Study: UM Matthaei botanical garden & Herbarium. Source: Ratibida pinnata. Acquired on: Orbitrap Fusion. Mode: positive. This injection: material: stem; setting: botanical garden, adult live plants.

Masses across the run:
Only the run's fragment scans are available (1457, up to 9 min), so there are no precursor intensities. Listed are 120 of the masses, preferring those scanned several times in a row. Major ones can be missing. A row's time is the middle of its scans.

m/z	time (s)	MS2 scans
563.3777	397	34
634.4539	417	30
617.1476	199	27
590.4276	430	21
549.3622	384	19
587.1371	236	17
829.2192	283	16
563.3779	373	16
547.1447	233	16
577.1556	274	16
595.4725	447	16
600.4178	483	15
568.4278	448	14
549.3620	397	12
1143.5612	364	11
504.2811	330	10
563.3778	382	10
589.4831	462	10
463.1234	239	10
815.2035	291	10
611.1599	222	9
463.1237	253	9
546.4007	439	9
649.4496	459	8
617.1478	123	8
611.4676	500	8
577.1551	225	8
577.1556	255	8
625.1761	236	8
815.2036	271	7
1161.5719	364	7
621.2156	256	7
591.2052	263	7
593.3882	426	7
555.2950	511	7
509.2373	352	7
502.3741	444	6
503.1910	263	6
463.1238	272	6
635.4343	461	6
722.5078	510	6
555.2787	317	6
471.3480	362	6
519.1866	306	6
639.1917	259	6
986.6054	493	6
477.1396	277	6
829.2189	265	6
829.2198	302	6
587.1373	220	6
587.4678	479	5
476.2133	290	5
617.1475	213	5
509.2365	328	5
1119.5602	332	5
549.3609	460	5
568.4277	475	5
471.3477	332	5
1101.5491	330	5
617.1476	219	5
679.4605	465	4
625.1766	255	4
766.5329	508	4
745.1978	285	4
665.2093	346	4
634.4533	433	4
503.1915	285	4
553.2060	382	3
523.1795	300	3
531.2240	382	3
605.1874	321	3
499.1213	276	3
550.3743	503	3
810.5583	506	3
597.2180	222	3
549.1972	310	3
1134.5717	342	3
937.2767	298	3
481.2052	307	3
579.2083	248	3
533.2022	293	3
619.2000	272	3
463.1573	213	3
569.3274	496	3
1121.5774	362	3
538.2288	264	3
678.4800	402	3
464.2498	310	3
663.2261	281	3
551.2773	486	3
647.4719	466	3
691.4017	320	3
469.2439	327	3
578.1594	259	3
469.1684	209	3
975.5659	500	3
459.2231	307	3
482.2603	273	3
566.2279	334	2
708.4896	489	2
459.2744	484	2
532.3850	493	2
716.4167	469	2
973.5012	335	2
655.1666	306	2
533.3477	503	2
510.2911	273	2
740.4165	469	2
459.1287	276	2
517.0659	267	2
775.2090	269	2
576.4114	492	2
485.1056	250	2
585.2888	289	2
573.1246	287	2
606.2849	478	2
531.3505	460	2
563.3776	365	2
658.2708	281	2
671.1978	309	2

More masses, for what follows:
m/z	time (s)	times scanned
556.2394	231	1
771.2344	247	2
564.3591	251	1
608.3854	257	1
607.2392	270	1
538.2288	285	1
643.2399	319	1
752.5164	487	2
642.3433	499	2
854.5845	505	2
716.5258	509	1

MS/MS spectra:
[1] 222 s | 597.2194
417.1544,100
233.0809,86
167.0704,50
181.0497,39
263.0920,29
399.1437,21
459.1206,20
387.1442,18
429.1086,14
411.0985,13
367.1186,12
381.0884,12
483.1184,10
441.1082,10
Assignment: [M+H]+ of C28H36O14; a weak lead is COc1cc(C(=O)C2COC(c3cc(OC)c(OC4OC(CO)C(O)C(O)C4O)c(OC)c3)C2CO)cc(OC)c1O or something close to it. Estimated probability 0.51. Likely class: Lignan glycosides.
Peaks:
m/z 417.1544 C22H25O8+
m/z 399.1437 C22H23O7+
m/z 387.1442 C21H23O7+
m/z 263.0920 C14H15O5+
m/z 233.0809 C13H13O4+
m/z 181.0497 C9H9O4+
m/z 167.0704 C9H11O3+

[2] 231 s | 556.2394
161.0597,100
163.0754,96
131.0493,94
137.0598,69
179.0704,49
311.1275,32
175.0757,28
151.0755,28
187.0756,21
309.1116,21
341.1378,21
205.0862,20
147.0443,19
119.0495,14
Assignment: [M+NH4]+ of C26H34O12; a weak lead is COc1cc(C(OC2OC(CO)C(O)C(O)C2O)C(CO)Oc2ccc(C=CCO)cc2OC)ccc1O or something close to it. Estimated probability 0.53.
Peaks:
m/z 205.0862 C12H13O3+
m/z 187.0756 C12H11O2+
m/z 179.0704 C10H11O3+
m/z 175.0757 C11H11O2+
m/z 163.0754 C10H11O2+
m/z 161.0597 C10H9O2+
m/z 151.0755 C9H11O2+
m/z 147.0443 C9H7O2+
m/z 137.0598 C8H9O2+
m/z 131.0493 C9H7O+
m/z 119.0495 C8H7O+

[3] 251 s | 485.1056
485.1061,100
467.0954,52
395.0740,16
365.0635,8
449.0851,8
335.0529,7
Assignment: [M+Na]+ of C22H22O11; probably Isoscoparin, COc1cc(-c2cc(=O)c3c(O)c(C4OC(CO)C(O)C(O)C4O)c(O)cc3o2)ccc1O or a near isomer. Estimated probability 0.79.
Structure candidates for C22H22O11 [M+Na]+, most likely first:
Isoscoparin, COc1cc(-c2cc(=O)c3c(O)c(C4OC(CO)C(O)C(O)C4O)c(O)cc3o2)ccc1O 9%
Swertiajaponin, COc1cc2oc(-c3ccc(O)c(O)c3)cc(=O)c2c(O)c1C1OC(CO)C(O)C(O)C1O 4%
something else 87%
Peaks:
m/z 485.1061 C22H22NaO11+ precursor
m/z 467.0954 C22H20NaO10+ loss of H2O
m/z 395.0740 C19H16NaO8+ loss of C3H6O3
m/z 365.0635 C18H14NaO7+
m/z 335.0529 C17H12NaO6+

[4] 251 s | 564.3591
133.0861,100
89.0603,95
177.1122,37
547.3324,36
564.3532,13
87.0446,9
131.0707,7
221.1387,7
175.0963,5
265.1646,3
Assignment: [M+NH4]+, C24H50O13, OCCOCCOCCOCCOCCOCCOCCOCCOCCOCCOCCOCCO, dodecaethylene glycol [level 2].
Peaks:
m/z 564.3532 C24H54NO13+ precursor
m/z 547.3324 C24H51O13+ loss of NH3
m/z 265.1646 C12H25O6+ (piece *CCOCCOCCOCCOCCOCCO)
m/z 221.1387 C10H21O5+ (piece *CCOCCOCCOCCOCCO)
m/z 177.1122 C8H17O4+ (piece *CCOCCOCCOCCO)
m/z 175.0963 C8H15O4+
m/z 133.0861 C6H13O3+ (piece *CCOCCOCCO)
m/z 131.0707 C6H11O3+
m/z 89.0603 C4H9O2+ (piece *CCOCCO)
m/z 87.0446 C4H7O2+

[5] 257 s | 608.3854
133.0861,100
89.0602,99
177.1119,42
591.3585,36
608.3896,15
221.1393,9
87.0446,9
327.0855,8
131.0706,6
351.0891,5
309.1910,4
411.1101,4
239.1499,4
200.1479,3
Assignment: Level 3: C26H54O14 | [M+NH4]+ | HO-PEG13-OH or isomer | OCCOCCOCCOCCOCCOCCOCCOCCOCCOCCOCCOCCOCCO.
Peaks:
m/z 608.3896 C26H58NO14+ precursor
m/z 309.1910 C14H29O7+
m/z 221.1393 C10H21O5+
m/z 177.1119 C8H17O4+
m/z 133.0861 C6H13O3+
m/z 89.0602 C4H9O2+
m/z 87.0446 C4H7O2+

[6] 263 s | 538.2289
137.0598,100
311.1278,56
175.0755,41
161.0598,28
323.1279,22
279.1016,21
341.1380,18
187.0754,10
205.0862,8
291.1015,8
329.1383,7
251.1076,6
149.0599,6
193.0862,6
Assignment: Formula C26H32O11, ion [M+NH4]+. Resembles Dehydrodiconiferyl alcohol 4-O-beta-D-glucopyranoside (COc1cc(C2Oc3c(OC)cc(C=CCO)cc3C2CO)ccc1OC1OC(CO)C(O)C(O)C1O) but not peak for peak; possibly an isomer. Belongs to 2-arylbenzofuran flavonoids.
Peaks:
m/z 341.1380 C20H21O5+
m/z 329.1383 C19H21O5+
m/z 311.1278 C19H19O4+
m/z 291.1015 C19H15O3+
m/z 279.1016 C18H15O3+
m/z 251.1076 C17H15O2+
m/z 205.0862 C12H13O3+
m/z 193.0862 C11H13O3+
m/z 187.0754 C12H11O2+
m/z 175.0755 C11H11O2+
m/z 161.0598 C10H9O2+
m/z 149.0599 C9H9O2+
m/z 137.0598 C8H9O2+

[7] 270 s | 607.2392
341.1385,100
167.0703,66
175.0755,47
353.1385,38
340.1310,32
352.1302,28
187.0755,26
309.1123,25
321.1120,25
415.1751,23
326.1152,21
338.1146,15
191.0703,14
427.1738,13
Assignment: [M+H]+ of C30H38O13; a weak lead is Woorenoside II, COc1cc(C2Oc3c(OC)cc(C=CCOC4OC(CO)C(O)C(O)C4O)cc3C2COC(C)=O)cc(OC)c1OC or something close to it. Estimated probability 0.51. Likely class: 2-arylbenzofuran flavonoids.
Peaks:
m/z 415.1751 C23H27O7+
m/z 353.1385 C21H21O5+
m/z 352.1302 C21H20O5+•
m/z 341.1385 C20H21O5+
m/z 340.1310 C20H20O5+•
m/z 338.1146 C20H18O5+•
m/z 326.1152 C19H18O5+•
m/z 321.1120 C20H17O4+
m/z 309.1123 C19H17O4+
m/z 191.0703 C11H11O3+
m/z 187.0755 C12H11O2+
m/z 175.0755 C11H11O2+
m/z 167.0703 C9H11O3+

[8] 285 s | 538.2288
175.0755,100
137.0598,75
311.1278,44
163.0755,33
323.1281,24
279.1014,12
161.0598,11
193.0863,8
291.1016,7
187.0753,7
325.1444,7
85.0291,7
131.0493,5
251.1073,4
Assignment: [M+NH4]+ of C26H32O11; a weak lead is COc1cc(C2Oc3c(OC)cc(C=CCO)cc3C2COC2OC(CO)C(O)C(O)C2O)ccc1O or something close to it. Estimated probability 0.52. Likely class: 2-arylbenzofuran flavonoids.
Peaks:
m/z 325.1444 C20H21O4+
m/z 311.1278 C19H19O4+
m/z 291.1016 C19H15O3+
m/z 279.1014 C18H15O3+
m/z 251.1073 C17H15O2+
m/z 193.0863 C11H13O3+
m/z 187.0753 C12H11O2+
m/z 175.0755 C11H11O2+
m/z 163.0755 C10H11O2+
m/z 161.0598 C10H9O2+
m/z 137.0598 C8H9O2+
m/z 131.0493 C9H7O+
m/z 85.0291 C4H5O2+

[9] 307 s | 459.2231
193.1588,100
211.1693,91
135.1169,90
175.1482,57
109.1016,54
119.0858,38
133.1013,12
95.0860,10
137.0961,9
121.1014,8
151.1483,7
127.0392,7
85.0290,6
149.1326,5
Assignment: [M+H]+ of C22H34O10; a weak lead is CC1=CC(=O)CC(C)(C)C1CCC(C)OC1OC(COC(=O)CC(=O)O)C(O)C(O)C1O or something close to it. Estimated probability 0.70. Likely class: Fatty Acyls.
Peaks:
m/z 211.1693 C13H23O2+
m/z 193.1588 C13H21O+
m/z 175.1482 C13H19+
m/z 151.1483 C11H19+
m/z 149.1326 C11H17+
m/z 137.0961 C9H13O+
m/z 135.1169 C10H15+
m/z 133.1013 C10H13+
m/z 127.0392 C6H7O3+
m/z 121.1014 C9H13+
m/z 119.0858 C9H11+
m/z 109.1016 C8H13+
m/z 95.0860 C7H11+
m/z 85.0290 C4H5O2+

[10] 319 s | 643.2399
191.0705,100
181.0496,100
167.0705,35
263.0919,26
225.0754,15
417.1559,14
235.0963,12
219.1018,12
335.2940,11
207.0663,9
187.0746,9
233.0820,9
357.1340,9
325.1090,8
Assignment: Formula C33H38O13, ion [M+H]+. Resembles HDPP-syringaresinol (C(CO)(Oc1c(OC)cc(C2OCC3C(c4cc(OC)c(O)c(OC)c4)OCC23)cc1OC)C(=O)c1cc(OC)c(O)c(OC)c1) but not peak for peak; possibly an isomer.
Peaks:
m/z 417.1559 C22H25O8+
m/z 357.1340 C20H21O6+
m/z 263.0919 C14H15O5+
m/z 235.0963 C13H15O4+
m/z 233.0820 C13H13O4+
m/z 225.0754 C11H13O5+
m/z 219.1018 C13H15O3+
m/z 207.0663 C11H11O4+
m/z 191.0705 C11H11O3+
m/z 187.0746 C12H11O2+
m/z 181.0496 C9H9O4+
m/z 167.0705 C9H11O3+

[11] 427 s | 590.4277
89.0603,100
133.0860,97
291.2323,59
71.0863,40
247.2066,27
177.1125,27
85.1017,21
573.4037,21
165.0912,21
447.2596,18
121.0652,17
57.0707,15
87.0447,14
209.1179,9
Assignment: [M+NH4]+ of C31H56O9; a weak lead is CCCCCCCCCc1ccc(OCCOCCOCCOCCOCCOCCOCCOCCO)cc1 or something close to it. Estimated probability 0.53. Likely class: Phenol ethers.
Structure candidates for C31H56O9 [M+NH4]+, most likely first:
CCCCCCCCCc1ccc(OCCOCCOCCOCCOCCOCCOCCOCCO)cc1 42%
CCCCCCC(C)(C)c1ccc(OCCOCCOCCOCCOCCOCCOCCOCCO)cc1 7%
CCC(C)CCC(CC)c1ccc(OCCOCCOCCOCCOCCOCCOCCOCCO)cc1 3%
something else 48%
Peaks:
m/z 447.2596 C22H39O9+
m/z 291.2323 C19H31O2+
m/z 247.2066 C17H27O+
m/z 209.1179 C12H17O3+
m/z 165.0912 C10H13O2+
m/z 121.0652 C8H9O+
m/z 87.0447 C4H7O2+
m/z 85.1017 C6H13+
m/z 71.0863 C5H11+
m/z 57.0707 C4H9+

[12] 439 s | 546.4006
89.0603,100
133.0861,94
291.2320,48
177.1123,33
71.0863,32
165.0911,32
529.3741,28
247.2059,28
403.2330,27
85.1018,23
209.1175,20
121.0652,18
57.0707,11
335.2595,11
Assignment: [M+NH4]+ of C29H52O8; a weak lead is CCCCCCCCCc1ccc(OCCOCCOCCOCCOCCOCCOCCO)cc1 or something close to it. Estimated probability 0.52. Likely class: Benzene and substituted derivatives.
Structure candidates for C29H52O8 [M+NH4]+, most likely first:
CCCCCCCCCc1ccc(OCCOCCOCCOCCOCCOCCOCCO)cc1 22%
CCCCCCC(C)(C)c1ccc(OCCOCCOCCOCCOCCOCCOCCO)cc1 18%
something else 60%
Peaks:
m/z 529.3741 C29H53O8+ loss of NH3
m/z 403.2330 C20H35O8+
m/z 291.2320 C19H31O2+
m/z 247.2059 C17H27O+
m/z 209.1175 C12H17O3+
m/z 165.0911 C10H13O2+
m/z 121.0652 C8H9O+
m/z 85.1018 C6H13+
m/z 71.0863 C5H11+
m/z 57.0707 C4H9+

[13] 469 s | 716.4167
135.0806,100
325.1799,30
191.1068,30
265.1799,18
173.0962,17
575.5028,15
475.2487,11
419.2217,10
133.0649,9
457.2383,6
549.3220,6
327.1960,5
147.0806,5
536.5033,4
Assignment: [M+NH4]+ of C43H54O8; a weak lead is CCCCOCC(O)COc1ccc(C(C)(C)c2ccc(OCC(O)COc3ccc(C(C)(C)c4ccc(OCC5CO5)cc4)cc3)cc2)cc1 or something close to it. Estimated probability 0.51. Likely class: Benzene and substituted derivatives.
Structure candidates for C43H54O8 [M+NH4]+, most likely first:
CCCCOCC(O)COc1ccc(C(C)(C)c2ccc(OCC(O)COc3ccc(C(C)(C)c4ccc(OCC5CO5)cc4)cc3)cc2)cc1 37%
CC(C)COCC(O)COc1ccc(C(C)(C)c2ccc(OCC(O)COc3ccc(C(C)(C)c4ccc(OCC5CO5)cc4)cc3)cc2)cc1 15%
something else 48%
Peaks:
m/z 549.3220 C34H45O6+
m/z 475.2487 C30H35O5+
m/z 457.2383 C30H33O4+
m/z 419.2217 C27H31O4+
m/z 327.1960 C21H27O3+
m/z 325.1799 C21H25O3+
m/z 265.1799 C16H25O3+
m/z 191.1068 C12H15O2+
m/z 173.0962 C12H13O+
m/z 147.0806 C10H11O+
m/z 135.0806 C9H11O+
m/z 133.0649 C9H9O+

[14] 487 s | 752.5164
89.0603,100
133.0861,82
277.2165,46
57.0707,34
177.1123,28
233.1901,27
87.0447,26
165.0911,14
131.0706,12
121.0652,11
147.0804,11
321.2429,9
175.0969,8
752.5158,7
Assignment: Likely CC(C)(C)CC(C)(C)c1ccc(OCCOCCOCCOCCOCCOCCOCCOCCOCCOCCOCCOCCO)cc1 (C38H70O13, [M+NH4]+). Estimated probability 0.74. Likely class: Benzene and substituted derivatives.
Structure candidates for C38H70O13 [M+NH4]+, most likely first:
CC(C)(C)CC(C)(C)c1ccc(OCCOCCOCCOCCOCCOCCOCCOCCOCCOCCOCCOCCO)cc1 74%
CCCCCCCCc1ccc(OCCOCCOCCOCCOCCOCCOCCOCCOCCOCCOCCOCCO)cc1 4%
something else 22%
Peaks:
m/z 752.5158 C38H74NO13+ precursor
m/z 321.2429 C20H33O3+ (piece *CCOCCOCCOc1ccc(C(C)(C)CC(C)(C)C)cc1)
m/z 277.2165 C18H29O2+ (piece *CCOCCOc1ccc(C(C)(C)CC(C)(C)C)cc1)
m/z 233.1901 C16H25O+ (piece *CCOc1ccc(C(C)(C)CC(C)(C)C)cc1)
m/z 177.1123 C8H17O4+ (piece *CCOCCOCCOCCO)
m/z 175.0969 C8H15O4+
m/z 165.0911 C10H13O2+
m/z 147.0804 C10H11O+
m/z 133.0861 C6H13O3+ (piece *CCOCCOCCO)
m/z 131.0706 C6H11O3+
m/z 121.0652 C8H9O+
m/z 89.0603 C4H9O2+ (piece *CCOCCO)
m/z 87.0447 C4H7O2+
m/z 57.0707 C4H9+ (piece *C(C)(C)C)

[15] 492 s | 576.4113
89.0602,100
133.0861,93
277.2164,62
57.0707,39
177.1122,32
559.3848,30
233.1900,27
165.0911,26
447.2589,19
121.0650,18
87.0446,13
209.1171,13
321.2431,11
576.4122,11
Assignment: Tentatively Anapoe-X-114, CC(C)(C)CC(C)(C)c1ccc(OCCOCCOCCOCCOCCOCCOCCOCCO)cc1 (C30H54O9, [M+NH4]+). Estimated probability 0.54.
Structure candidates for C30H54O9 [M+NH4]+, most likely first:
Anapoe-X-114, CC(C)(C)CC(C)(C)c1ccc(OCCOCCOCCOCCOCCOCCOCCOCCO)cc1 54%
CCCCCCCCc1ccc(OCCOCCOCCOCCOCCOCCOCCOCCO)cc1 11%
something else 35%
Peaks:
m/z 576.4122 C30H58NO9+ precursor
m/z 559.3848 C30H55O9+ loss of NH3
m/z 447.2589 C22H39O9+
m/z 277.2164 C18H29O2+
m/z 233.1900 C16H25O+
m/z 209.1171 C12H17O3+
m/z 177.1122 C8H17O4+
m/z 165.0911 C10H13O2+
m/z 133.0861 C6H13O3+
m/z 121.0650 C8H9O+
m/z 89.0602 C4H9O2+
m/z 87.0446 C4H7O2+
m/z 57.0707 C4H9+

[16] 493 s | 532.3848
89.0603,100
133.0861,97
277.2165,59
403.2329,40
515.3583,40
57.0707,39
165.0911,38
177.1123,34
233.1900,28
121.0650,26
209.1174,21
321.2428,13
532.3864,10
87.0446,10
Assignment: Likely CC(C)(C)CC(C)(C)c1ccc(OCCOCCOCCOCCOCCOCCOCCO)cc1 (C28H50O8, [M+NH4]+). Estimated probability 0.79. Likely class: Benzene and substituted derivatives.
Structure candidates for C28H50O8 [M+NH4]+, most likely first:
CC(C)(C)CC(C)(C)c1ccc(OCCOCCOCCOCCOCCOCCOCCO)cc1 79%
something else 21%
Peaks:
m/z 532.3864 C28H54NO8+ precursor
m/z 515.3583 C28H51O8+ loss of NH3
m/z 403.2329 C20H35O8+ (piece *c1ccc(OCCOCCOCCOCCOCCOCCOCCO)cc1)
m/z 277.2165 C18H29O2+ (piece *CCOCCOc1ccc(C(C)(C)CC(C)(C)C)cc1)
m/z 233.1900 C16H25O+ (piece *CCOc1ccc(C(C)(C)CC(C)(C)C)cc1)
m/z 209.1174 C12H17O3+
m/z 165.0911 C10H13O2+
m/z 121.0650 C8H9O+
m/z 87.0446 C4H7O2+
m/z 57.0707 C4H9+ (piece *C(C)(C)C)

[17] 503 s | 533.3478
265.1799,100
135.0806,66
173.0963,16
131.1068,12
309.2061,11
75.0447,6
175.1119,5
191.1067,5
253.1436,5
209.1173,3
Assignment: Likely CCCCOCCOCC(O)COc1ccc(C(C)(C)c2ccc(OCC(O)COCCCC)cc2)cc1 (C31H48O7, [M+H]+). Estimated probability 0.74. Likely class: Benzene and substituted derivatives.
Structure candidates for C31H48O7 [M+H]+, most likely first:
CCCCOCCOCC(O)COc1ccc(C(C)(C)c2ccc(OCC(O)COCCCC)cc2)cc1 74%
something else 26%
Peaks:
m/z 309.2061 C18H29O4+ (piece *C(C)(C)c1ccc(OCC(O)COCCOCCCC)cc1)
m/z 265.1799 C16H25O3+ (piece *C(C)(C)c1ccc(OCC(O)COCCCC)cc1)
m/z 253.1436 C14H21O4+
m/z 191.1067 C12H15O2+
m/z 175.1119 C12H15O+
m/z 173.0963 C12H13O+
m/z 135.0806 C9H11O+
m/z 131.1068 C7H15O2+
m/z 75.0447 C3H7O2+

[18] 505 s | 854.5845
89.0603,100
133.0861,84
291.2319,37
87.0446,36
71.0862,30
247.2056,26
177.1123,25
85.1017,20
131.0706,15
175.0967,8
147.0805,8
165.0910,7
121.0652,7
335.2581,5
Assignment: [M+NH4]+ of C43H80O15; a weak lead is CCCCCCCCCc1ccc(OCCOCCOCCOCCOCCOCCOCCOCCOCCOCCOCCOCCOCCOCCO)cc1 or something close to it. Estimated probability 0.52. Likely class: Phenol ethers.
Structure candidates for C43H80O15 [M+NH4]+, most likely first:
CCCCCCCCCc1ccc(OCCOCCOCCOCCOCCOCCOCCOCCOCCOCCOCCOCCOCCOCCO)cc1 33%
CCC(C)CCC(CC)c1ccc(OCCOCCOCCOCCOCCOCCOCCOCCOCCOCCOCCOCCOCCOCCO)cc1 6%
CCCCCCC(C)(C)c1ccc(OCCOCCOCCOCCOCCOCCOCCOCCOCCOCCOCCOCCOCCOCCO)cc1 4%
something else 57%
Peaks:
m/z 335.2581 C21H35O3+
m/z 291.2319 C19H31O2+
m/z 247.2056 C17H27O+
m/z 177.1123 C8H17O4+
m/z 175.0967 C8H15O4+
m/z 165.0910 C10H13O2+
m/z 147.0805 C10H11O+
m/z 133.0861 C6H13O3+
m/z 131.0706 C6H11O3+
m/z 121.0652 C8H9O+
m/z 89.0603 C4H9O2+
m/z 87.0446 C4H7O2+
m/z 85.1017 C6H13+
m/z 71.0862 C5H11+

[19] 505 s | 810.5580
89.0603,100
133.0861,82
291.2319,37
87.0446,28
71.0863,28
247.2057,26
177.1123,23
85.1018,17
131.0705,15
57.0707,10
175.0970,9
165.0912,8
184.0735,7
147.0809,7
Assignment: [M+NH4]+ of C41H76O14; a weak lead is CCCCCCCCCc1ccc(OCCOCCOCCOCCOCCOCCOCCOCCOCCOCCOCCOCCOCCO)cc1 or something close to it. Estimated probability 0.52.
Structure candidates for C41H76O14 [M+NH4]+, most likely first:
CCCCCCCCCc1ccc(OCCOCCOCCOCCOCCOCCOCCOCCOCCOCCOCCOCCOCCO)cc1 23%
CCCCCCC(C)(C)c1ccc(OCCOCCOCCOCCOCCOCCOCCOCCOCCOCCOCCOCCOCCO)cc1 5%
CCC(C)CCC(CC)c1ccc(OCCOCCOCCOCCOCCOCCOCCOCCOCCOCCOCCOCCOCCO)cc1 5%
CCCCCC(C)(CC)c1ccc(OCCOCCOCCOCCOCCOCCOCCOCCOCCOCCOCCOCCOCCO)cc1 3%
something else 64%
Peaks:
m/z 291.2319 C19H31O2+
m/z 247.2057 C17H27O+
m/z 177.1123 C8H17O4+
m/z 175.0970 C8H15O4+
m/z 165.0912 C10H13O2+
m/z 147.0809 C10H11O+
m/z 133.0861 C6H13O3+
m/z 131.0705 C6H11O3+
m/z 89.0603 C4H9O2+
m/z 87.0446 C4H7O2+
m/z 85.1018 C6H13+
m/z 71.0863 C5H11+
m/z 57.0707 C4H9+

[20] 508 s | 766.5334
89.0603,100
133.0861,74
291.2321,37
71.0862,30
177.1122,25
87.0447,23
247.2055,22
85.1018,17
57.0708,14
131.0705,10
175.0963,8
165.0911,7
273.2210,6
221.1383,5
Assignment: [M+NH4]+ of C39H72O13; a weak lead is CCCCCCCCCc1ccc(OCCOCCOCCOCCOCCOCCOCCOCCOCCOCCOCCOCCO)cc1 or something close to it. Estimated probability 0.53. Likely class: Phenol ethers.
Structure candidates for C39H72O13 [M+NH4]+, most likely first:
CCCCCCCCCc1ccc(OCCOCCOCCOCCOCCOCCOCCOCCOCCOCCOCCOCCO)cc1 34%
CCCCCCC(C)(C)c1ccc(OCCOCCOCCOCCOCCOCCOCCOCCOCCOCCOCCOCCO)cc1 10%
CCC(C)CCC(CC)c1ccc(OCCOCCOCCOCCOCCOCCOCCOCCOCCOCCOCCOCCO)cc1 6%
CCCCC(CCCC)c1ccc(OCCOCCOCCOCCOCCOCCOCCOCCOCCOCCOCCOCCO)cc1 3%
something else 47%
Peaks:
m/z 291.2321 C19H31O2+
m/z 273.2210 C19H29O+
m/z 247.2055 C17H27O+
m/z 221.1383 C10H21O5+
m/z 177.1122 C8H17O4+
m/z 175.0963 C8H15O4+
m/z 165.0911 C10H13O2+
m/z 133.0861 C6H13O3+
m/z 131.0705 C6H11O3+
m/z 89.0603 C4H9O2+
m/z 87.0447 C4H7O2+
m/z 85.1018 C6H13+
m/z 71.0862 C5H11+
m/z 57.0708 C4H9+

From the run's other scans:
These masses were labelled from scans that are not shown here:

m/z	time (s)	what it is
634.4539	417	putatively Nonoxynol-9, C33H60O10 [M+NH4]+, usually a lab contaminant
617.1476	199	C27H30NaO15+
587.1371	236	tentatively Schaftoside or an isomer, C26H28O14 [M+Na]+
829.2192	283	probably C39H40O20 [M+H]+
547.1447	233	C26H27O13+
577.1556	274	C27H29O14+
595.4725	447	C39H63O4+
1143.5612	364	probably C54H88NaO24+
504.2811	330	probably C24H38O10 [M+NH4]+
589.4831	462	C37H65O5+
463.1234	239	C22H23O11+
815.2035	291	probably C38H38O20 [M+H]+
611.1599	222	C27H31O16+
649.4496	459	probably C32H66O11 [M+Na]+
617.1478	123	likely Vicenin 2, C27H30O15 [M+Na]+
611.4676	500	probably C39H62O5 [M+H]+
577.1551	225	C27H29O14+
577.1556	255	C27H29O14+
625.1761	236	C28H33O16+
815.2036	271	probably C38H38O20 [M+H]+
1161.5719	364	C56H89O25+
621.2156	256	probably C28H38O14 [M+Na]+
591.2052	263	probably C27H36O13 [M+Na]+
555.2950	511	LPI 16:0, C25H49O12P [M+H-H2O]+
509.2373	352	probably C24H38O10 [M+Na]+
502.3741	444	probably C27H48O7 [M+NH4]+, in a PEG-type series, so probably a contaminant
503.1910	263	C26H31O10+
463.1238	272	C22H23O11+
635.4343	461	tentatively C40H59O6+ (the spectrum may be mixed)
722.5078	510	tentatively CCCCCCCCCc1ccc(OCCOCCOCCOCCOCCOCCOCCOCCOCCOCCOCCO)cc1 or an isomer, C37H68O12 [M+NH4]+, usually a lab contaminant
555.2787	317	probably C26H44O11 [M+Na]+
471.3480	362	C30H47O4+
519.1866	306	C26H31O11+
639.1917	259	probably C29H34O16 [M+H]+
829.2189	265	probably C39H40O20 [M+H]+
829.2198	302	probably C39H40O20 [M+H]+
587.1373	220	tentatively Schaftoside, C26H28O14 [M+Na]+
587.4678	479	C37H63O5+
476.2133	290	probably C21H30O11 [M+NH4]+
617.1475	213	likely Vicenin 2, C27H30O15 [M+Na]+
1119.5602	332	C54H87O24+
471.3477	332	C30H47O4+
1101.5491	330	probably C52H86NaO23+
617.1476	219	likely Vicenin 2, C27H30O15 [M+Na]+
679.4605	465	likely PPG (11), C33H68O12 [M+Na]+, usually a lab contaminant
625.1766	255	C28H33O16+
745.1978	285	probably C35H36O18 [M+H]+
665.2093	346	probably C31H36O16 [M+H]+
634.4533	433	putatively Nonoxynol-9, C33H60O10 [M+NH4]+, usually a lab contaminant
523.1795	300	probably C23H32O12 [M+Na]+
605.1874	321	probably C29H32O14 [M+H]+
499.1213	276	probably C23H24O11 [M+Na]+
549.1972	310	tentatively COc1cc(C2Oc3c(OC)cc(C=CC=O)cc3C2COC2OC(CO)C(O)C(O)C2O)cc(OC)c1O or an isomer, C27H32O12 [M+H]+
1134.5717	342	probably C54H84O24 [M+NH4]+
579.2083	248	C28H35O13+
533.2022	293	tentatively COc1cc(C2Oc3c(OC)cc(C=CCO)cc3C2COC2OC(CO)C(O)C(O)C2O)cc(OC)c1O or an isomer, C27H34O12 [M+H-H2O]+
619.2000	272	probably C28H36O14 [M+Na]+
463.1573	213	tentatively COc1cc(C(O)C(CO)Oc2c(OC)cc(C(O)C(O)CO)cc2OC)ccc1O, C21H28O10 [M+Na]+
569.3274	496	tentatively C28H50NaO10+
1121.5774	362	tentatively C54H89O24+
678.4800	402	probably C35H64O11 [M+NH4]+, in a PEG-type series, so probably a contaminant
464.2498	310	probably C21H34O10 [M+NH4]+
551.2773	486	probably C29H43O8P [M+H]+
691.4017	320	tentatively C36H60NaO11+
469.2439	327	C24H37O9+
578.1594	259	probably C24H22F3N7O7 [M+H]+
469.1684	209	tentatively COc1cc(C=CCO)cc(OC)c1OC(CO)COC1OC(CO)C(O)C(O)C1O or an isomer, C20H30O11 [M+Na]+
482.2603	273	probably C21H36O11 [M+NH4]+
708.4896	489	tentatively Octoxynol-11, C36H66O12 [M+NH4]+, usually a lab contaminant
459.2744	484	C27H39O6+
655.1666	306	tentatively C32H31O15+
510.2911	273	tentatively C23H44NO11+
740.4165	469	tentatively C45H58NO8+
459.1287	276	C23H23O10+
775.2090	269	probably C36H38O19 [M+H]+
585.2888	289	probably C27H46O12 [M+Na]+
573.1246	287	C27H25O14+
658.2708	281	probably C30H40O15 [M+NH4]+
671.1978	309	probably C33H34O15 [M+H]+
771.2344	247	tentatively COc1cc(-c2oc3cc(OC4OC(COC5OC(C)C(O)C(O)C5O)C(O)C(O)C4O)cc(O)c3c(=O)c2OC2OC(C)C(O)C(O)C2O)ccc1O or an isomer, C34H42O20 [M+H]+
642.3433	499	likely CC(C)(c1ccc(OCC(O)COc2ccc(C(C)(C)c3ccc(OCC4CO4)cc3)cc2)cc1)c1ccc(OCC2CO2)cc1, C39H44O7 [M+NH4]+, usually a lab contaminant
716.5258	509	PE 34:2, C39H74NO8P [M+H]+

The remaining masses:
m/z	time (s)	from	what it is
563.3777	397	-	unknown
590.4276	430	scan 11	tentatively CCCCCCCCCc1ccc(OCCOCCOCCOCCOCCOCCOCCOCCO)cc1 or an isomer, C31H56O9 [M+NH4]+, usually a lab contaminant
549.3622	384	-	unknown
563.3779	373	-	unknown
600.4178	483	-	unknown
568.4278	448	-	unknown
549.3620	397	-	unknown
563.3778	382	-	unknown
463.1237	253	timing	probably [M+H]+ of the molecule that gives 485.1056 (likely Isoscoparin or an isomer)
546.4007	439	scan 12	tentatively CCCCCCCCCc1ccc(OCCOCCOCCOCCOCCOCCOCCO)cc1 or an isomer, C29H52O8 [M+NH4]+, usually a lab contaminant
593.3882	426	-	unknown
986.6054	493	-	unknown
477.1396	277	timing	probably [M+H]+ of the molecule that gives 499.1213 (C23H24O11)
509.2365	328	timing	probably [M+Na]+ of the molecule that gives 504.2811 (C24H38O10)
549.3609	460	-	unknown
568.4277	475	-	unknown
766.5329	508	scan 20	tentatively CCCCCCCCCc1ccc(OCCOCCOCCOCCOCCOCCOCCOCCOCCOCCOCCOCCO)cc1 or an isomer, C39H72O13 [M+NH4]+, usually a lab contaminant
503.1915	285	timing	probably [M+H-H2O]+ of the molecule that gives 538.2288 (C26H32O11)
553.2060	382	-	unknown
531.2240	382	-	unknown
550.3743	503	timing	probably [M+NH4]+ of the molecule that gives 533.3477 (C31H48O7), usually a lab contaminant
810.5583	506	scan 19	tentatively CCCCCCCCCc1ccc(OCCOCCOCCOCCOCCOCCOCCOCCOCCOCCOCCOCCOCCO)cc1 or an isomer, C41H76O14 [M+NH4]+, usually a lab contaminant
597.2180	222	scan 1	tentatively COc1cc(C(=O)C2COC(c3cc(OC)c(OC4OC(CO)C(O)C(O)C4O)c(OC)c3)C2CO)cc(OC)c1O or an isomer, C28H36O14 [M+H]+
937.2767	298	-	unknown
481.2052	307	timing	probably [M+Na]+ of the molecule that gives 459.2231 (C22H34O10)
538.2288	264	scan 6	tentatively Dehydrodiconiferyl alcohol 4-O-beta-D-glucopyranoside or an isomer, C26H32O11 [M+NH4]+
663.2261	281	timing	probably [M+Na]+ of the molecule that gives 658.2708 (C30H40O15)
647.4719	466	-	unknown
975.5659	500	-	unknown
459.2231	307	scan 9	tentatively CC1=CC(=O)CC(C)(C)C1CCC(C)OC1OC(COC(=O)CC(=O)O)C(O)C(O)C1O or an isomer, C22H34O10 [M+H]+
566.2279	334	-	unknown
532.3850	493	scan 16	likely CC(C)(C)CC(C)(C)c1ccc(OCCOCCOCCOCCOCCOCCOCCO)cc1, C28H50O8 [M+NH4]+, usually a lab contaminant
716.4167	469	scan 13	tentatively CCCCOCC(O)COc1ccc(C(C)(C)c2ccc(OCC(O)COc3ccc(C(C)(C)c4ccc(OCC5CO5)cc4)cc3)cc2)cc1 or an isomer, C43H54O8 [M+NH4]+
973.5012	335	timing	probably [2M+H]+ of the molecule that gives 504.2811 (C24H38O10)
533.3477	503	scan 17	likely CCCCOCCOCC(O)COc1ccc(C(C)(C)c2ccc(OCC(O)COCCCC)cc2)cc1, C31H48O7 [M+H]+, usually a lab contaminant
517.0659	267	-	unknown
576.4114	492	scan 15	tentatively Anapoe-X-114, C30H54O9 [M+NH4]+, usually a lab contaminant
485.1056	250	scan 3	likely Isoscoparin or an isomer, C22H22O11 [M+Na]+
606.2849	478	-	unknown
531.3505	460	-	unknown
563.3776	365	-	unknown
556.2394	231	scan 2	tentatively COc1cc(C(OC2OC(CO)C(O)C(O)C2O)C(CO)Oc2ccc(C=CCO)cc2OC)ccc1O or an isomer, C26H34O12 [M+NH4]+
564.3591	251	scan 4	putatively dodecaethylene glycol, C24H50O13 [M+NH4]+, usually a lab contaminant
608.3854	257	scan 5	tentatively HO-PEG13-OH or an isomer, C26H54O14 [M+NH4]+, usually a lab contaminant
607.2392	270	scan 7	tentatively Woorenoside II or an isomer, C30H38O13 [M+H]+
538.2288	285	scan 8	tentatively COc1cc(C2Oc3c(OC)cc(C=CCO)cc3C2COC2OC(CO)C(O)C(O)C2O)ccc1O or an isomer, C26H32O11 [M+NH4]+
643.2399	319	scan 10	tentatively HDPP-syringaresinol or an isomer, C33H38O13 [M+H]+
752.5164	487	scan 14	likely CC(C)(C)CC(C)(C)c1ccc(OCCOCCOCCOCCOCCOCCOCCOCCOCCOCCOCCOCCO)cc1, C38H70O13 [M+NH4]+, usually a lab contaminant
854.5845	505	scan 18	tentatively CCCCCCCCCc1ccc(OCCOCCOCCOCCOCCOCCOCCOCCOCCOCCOCCOCCOCCOCCO)cc1 or an isomer, C43H80O15 [M+NH4]+, usually a lab contaminant

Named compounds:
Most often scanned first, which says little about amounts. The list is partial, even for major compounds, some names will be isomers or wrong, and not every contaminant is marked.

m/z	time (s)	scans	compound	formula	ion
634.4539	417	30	putatively Nonoxynol-9, usually a lab contaminant	C33H60O10	[M+NH4]+
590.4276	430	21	tentatively CCCCCCCCCc1ccc(OCCOCCOCCOCCOCCOCCOCCOCCO)cc1 or an isomer, usually a lab contaminant	C31H56O9	[M+NH4]+
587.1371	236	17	tentatively Schaftoside or an isomer	C26H28O14	[M+Na]+
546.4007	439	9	tentatively CCCCCCCCCc1ccc(OCCOCCOCCOCCOCCOCCOCCO)cc1 or an isomer, usually a lab contaminant	C29H52O8	[M+NH4]+
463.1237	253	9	likely Isoscoparin or an isomer	C22H22O11	probably [M+H]+
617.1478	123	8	likely Vicenin 2	C27H30O15	[M+Na]+
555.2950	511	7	LPI 16:0	C25H49O12P	[M+H-H2O]+
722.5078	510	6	tentatively CCCCCCCCCc1ccc(OCCOCCOCCOCCOCCOCCOCCOCCOCCOCCOCCO)cc1 or an isomer, usually a lab contaminant	C37H68O12	[M+NH4]+
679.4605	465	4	likely PPG (11), usually a lab contaminant	C33H68O12	[M+Na]+
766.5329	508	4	tentatively CCCCCCCCCc1ccc(OCCOCCOCCOCCOCCOCCOCCOCCOCCOCCOCCOCCO)cc1 or an isomer, usually a lab contaminant	C39H72O13	[M+NH4]+
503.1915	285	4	tentatively COc1cc(C2Oc3c(OC)cc(C=CCO)cc3C2COC2OC(CO)C(O)C(O)C2O)ccc1O or an isomer	C26H32O11	probably [M+H-H2O]+
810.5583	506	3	tentatively CCCCCCCCCc1ccc(OCCOCCOCCOCCOCCOCCOCCOCCOCCOCCOCCOCCOCCO)cc1 or an isomer, usually a lab contaminant	C41H76O14	[M+NH4]+
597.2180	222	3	tentatively COc1cc(C(=O)C2COC(c3cc(OC)c(OC4OC(CO)C(O)C(O)C4O)c(OC)c3)C2CO)cc(OC)c1O or an isomer	C28H36O14	[M+H]+
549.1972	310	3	tentatively COc1cc(C2Oc3c(OC)cc(C=CC=O)cc3C2COC2OC(CO)C(O)C(O)C2O)cc(OC)c1O or an isomer	C27H32O12	[M+H]+
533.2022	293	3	tentatively COc1cc(C2Oc3c(OC)cc(C=CCO)cc3C2COC2OC(CO)C(O)C(O)C2O)cc(OC)c1O or an isomer	C27H34O12	[M+H-H2O]+
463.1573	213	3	tentatively COc1cc(C(O)C(CO)Oc2c(OC)cc(C(O)C(O)CO)cc2OC)ccc1O	C21H28O10	[M+Na]+
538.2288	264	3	tentatively Dehydrodiconiferyl alcohol 4-O-beta-D-glucopyranoside or an isomer	C26H32O11	[M+NH4]+
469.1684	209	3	tentatively COc1cc(C=CCO)cc(OC)c1OC(CO)COC1OC(CO)C(O)C(O)C1O or an isomer	C20H30O11	[M+Na]+
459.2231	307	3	tentatively CC1=CC(=O)CC(C)(C)C1CCC(C)OC1OC(COC(=O)CC(=O)O)C(O)C(O)C1O or an isomer	C22H34O10	[M+H]+
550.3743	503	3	likely CCCCOCCOCC(O)COc1ccc(C(C)(C)c2ccc(OCC(O)COCCCC)cc2)cc1, usually a lab contaminant	C31H48O7	probably [M+NH4]+
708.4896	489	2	tentatively Octoxynol-11, usually a lab contaminant	C36H66O12	[M+NH4]+
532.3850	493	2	likely CC(C)(C)CC(C)(C)c1ccc(OCCOCCOCCOCCOCCOCCOCCO)cc1, usually a lab contaminant	C28H50O8	[M+NH4]+
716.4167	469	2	tentatively CCCCOCC(O)COc1ccc(C(C)(C)c2ccc(OCC(O)COc3ccc(C(C)(C)c4ccc(OCC5CO5)cc4)cc3)cc2)cc1 or an isomer	C43H54O8	[M+NH4]+
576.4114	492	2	tentatively Anapoe-X-114, usually a lab contaminant	C30H54O9	[M+NH4]+
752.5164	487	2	likely CC(C)(C)CC(C)(C)c1ccc(OCCOCCOCCOCCOCCOCCOCCOCCOCCOCCOCCOCCO)cc1, usually a lab contaminant	C38H70O13	[M+NH4]+
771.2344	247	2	tentatively COc1cc(-c2oc3cc(OC4OC(COC5OC(C)C(O)C(O)C5O)C(O)C(O)C4O)cc(O)c3c(=O)c2OC2OC(C)C(O)C(O)C2O)ccc1O or an isomer	C34H42O20	[M+H]+
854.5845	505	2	tentatively CCCCCCCCCc1ccc(OCCOCCOCCOCCOCCOCCOCCOCCOCCOCCOCCOCCOCCOCCO)cc1 or an isomer, usually a lab contaminant	C43H80O15	[M+NH4]+
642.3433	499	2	likely CC(C)(c1ccc(OCC(O)COc2ccc(C(C)(C)c3ccc(OCC4CO4)cc3)cc2)cc1)c1ccc(OCC2CO2)cc1, usually a lab contaminant	C39H44O7	[M+NH4]+
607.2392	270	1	tentatively Woorenoside II or an isomer	C30H38O13	[M+H]+
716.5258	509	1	PE 34:2	C39H74NO8P	[M+H]+
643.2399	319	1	tentatively HDPP-syringaresinol or an isomer	C33H38O13	[M+H]+
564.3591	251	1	putatively dodecaethylene glycol, usually a lab contaminant	C24H50O13	[M+NH4]+
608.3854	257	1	tentatively HO-PEG13-OH or an isomer, usually a lab contaminant	C26H54O14	[M+NH4]+
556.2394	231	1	tentatively COc1cc(C(OC2OC(CO)C(O)C(O)C2O)C(CO)Oc2ccc(C=CCO)cc2OC)ccc1O or an isomer	C26H34O12	[M+NH4]+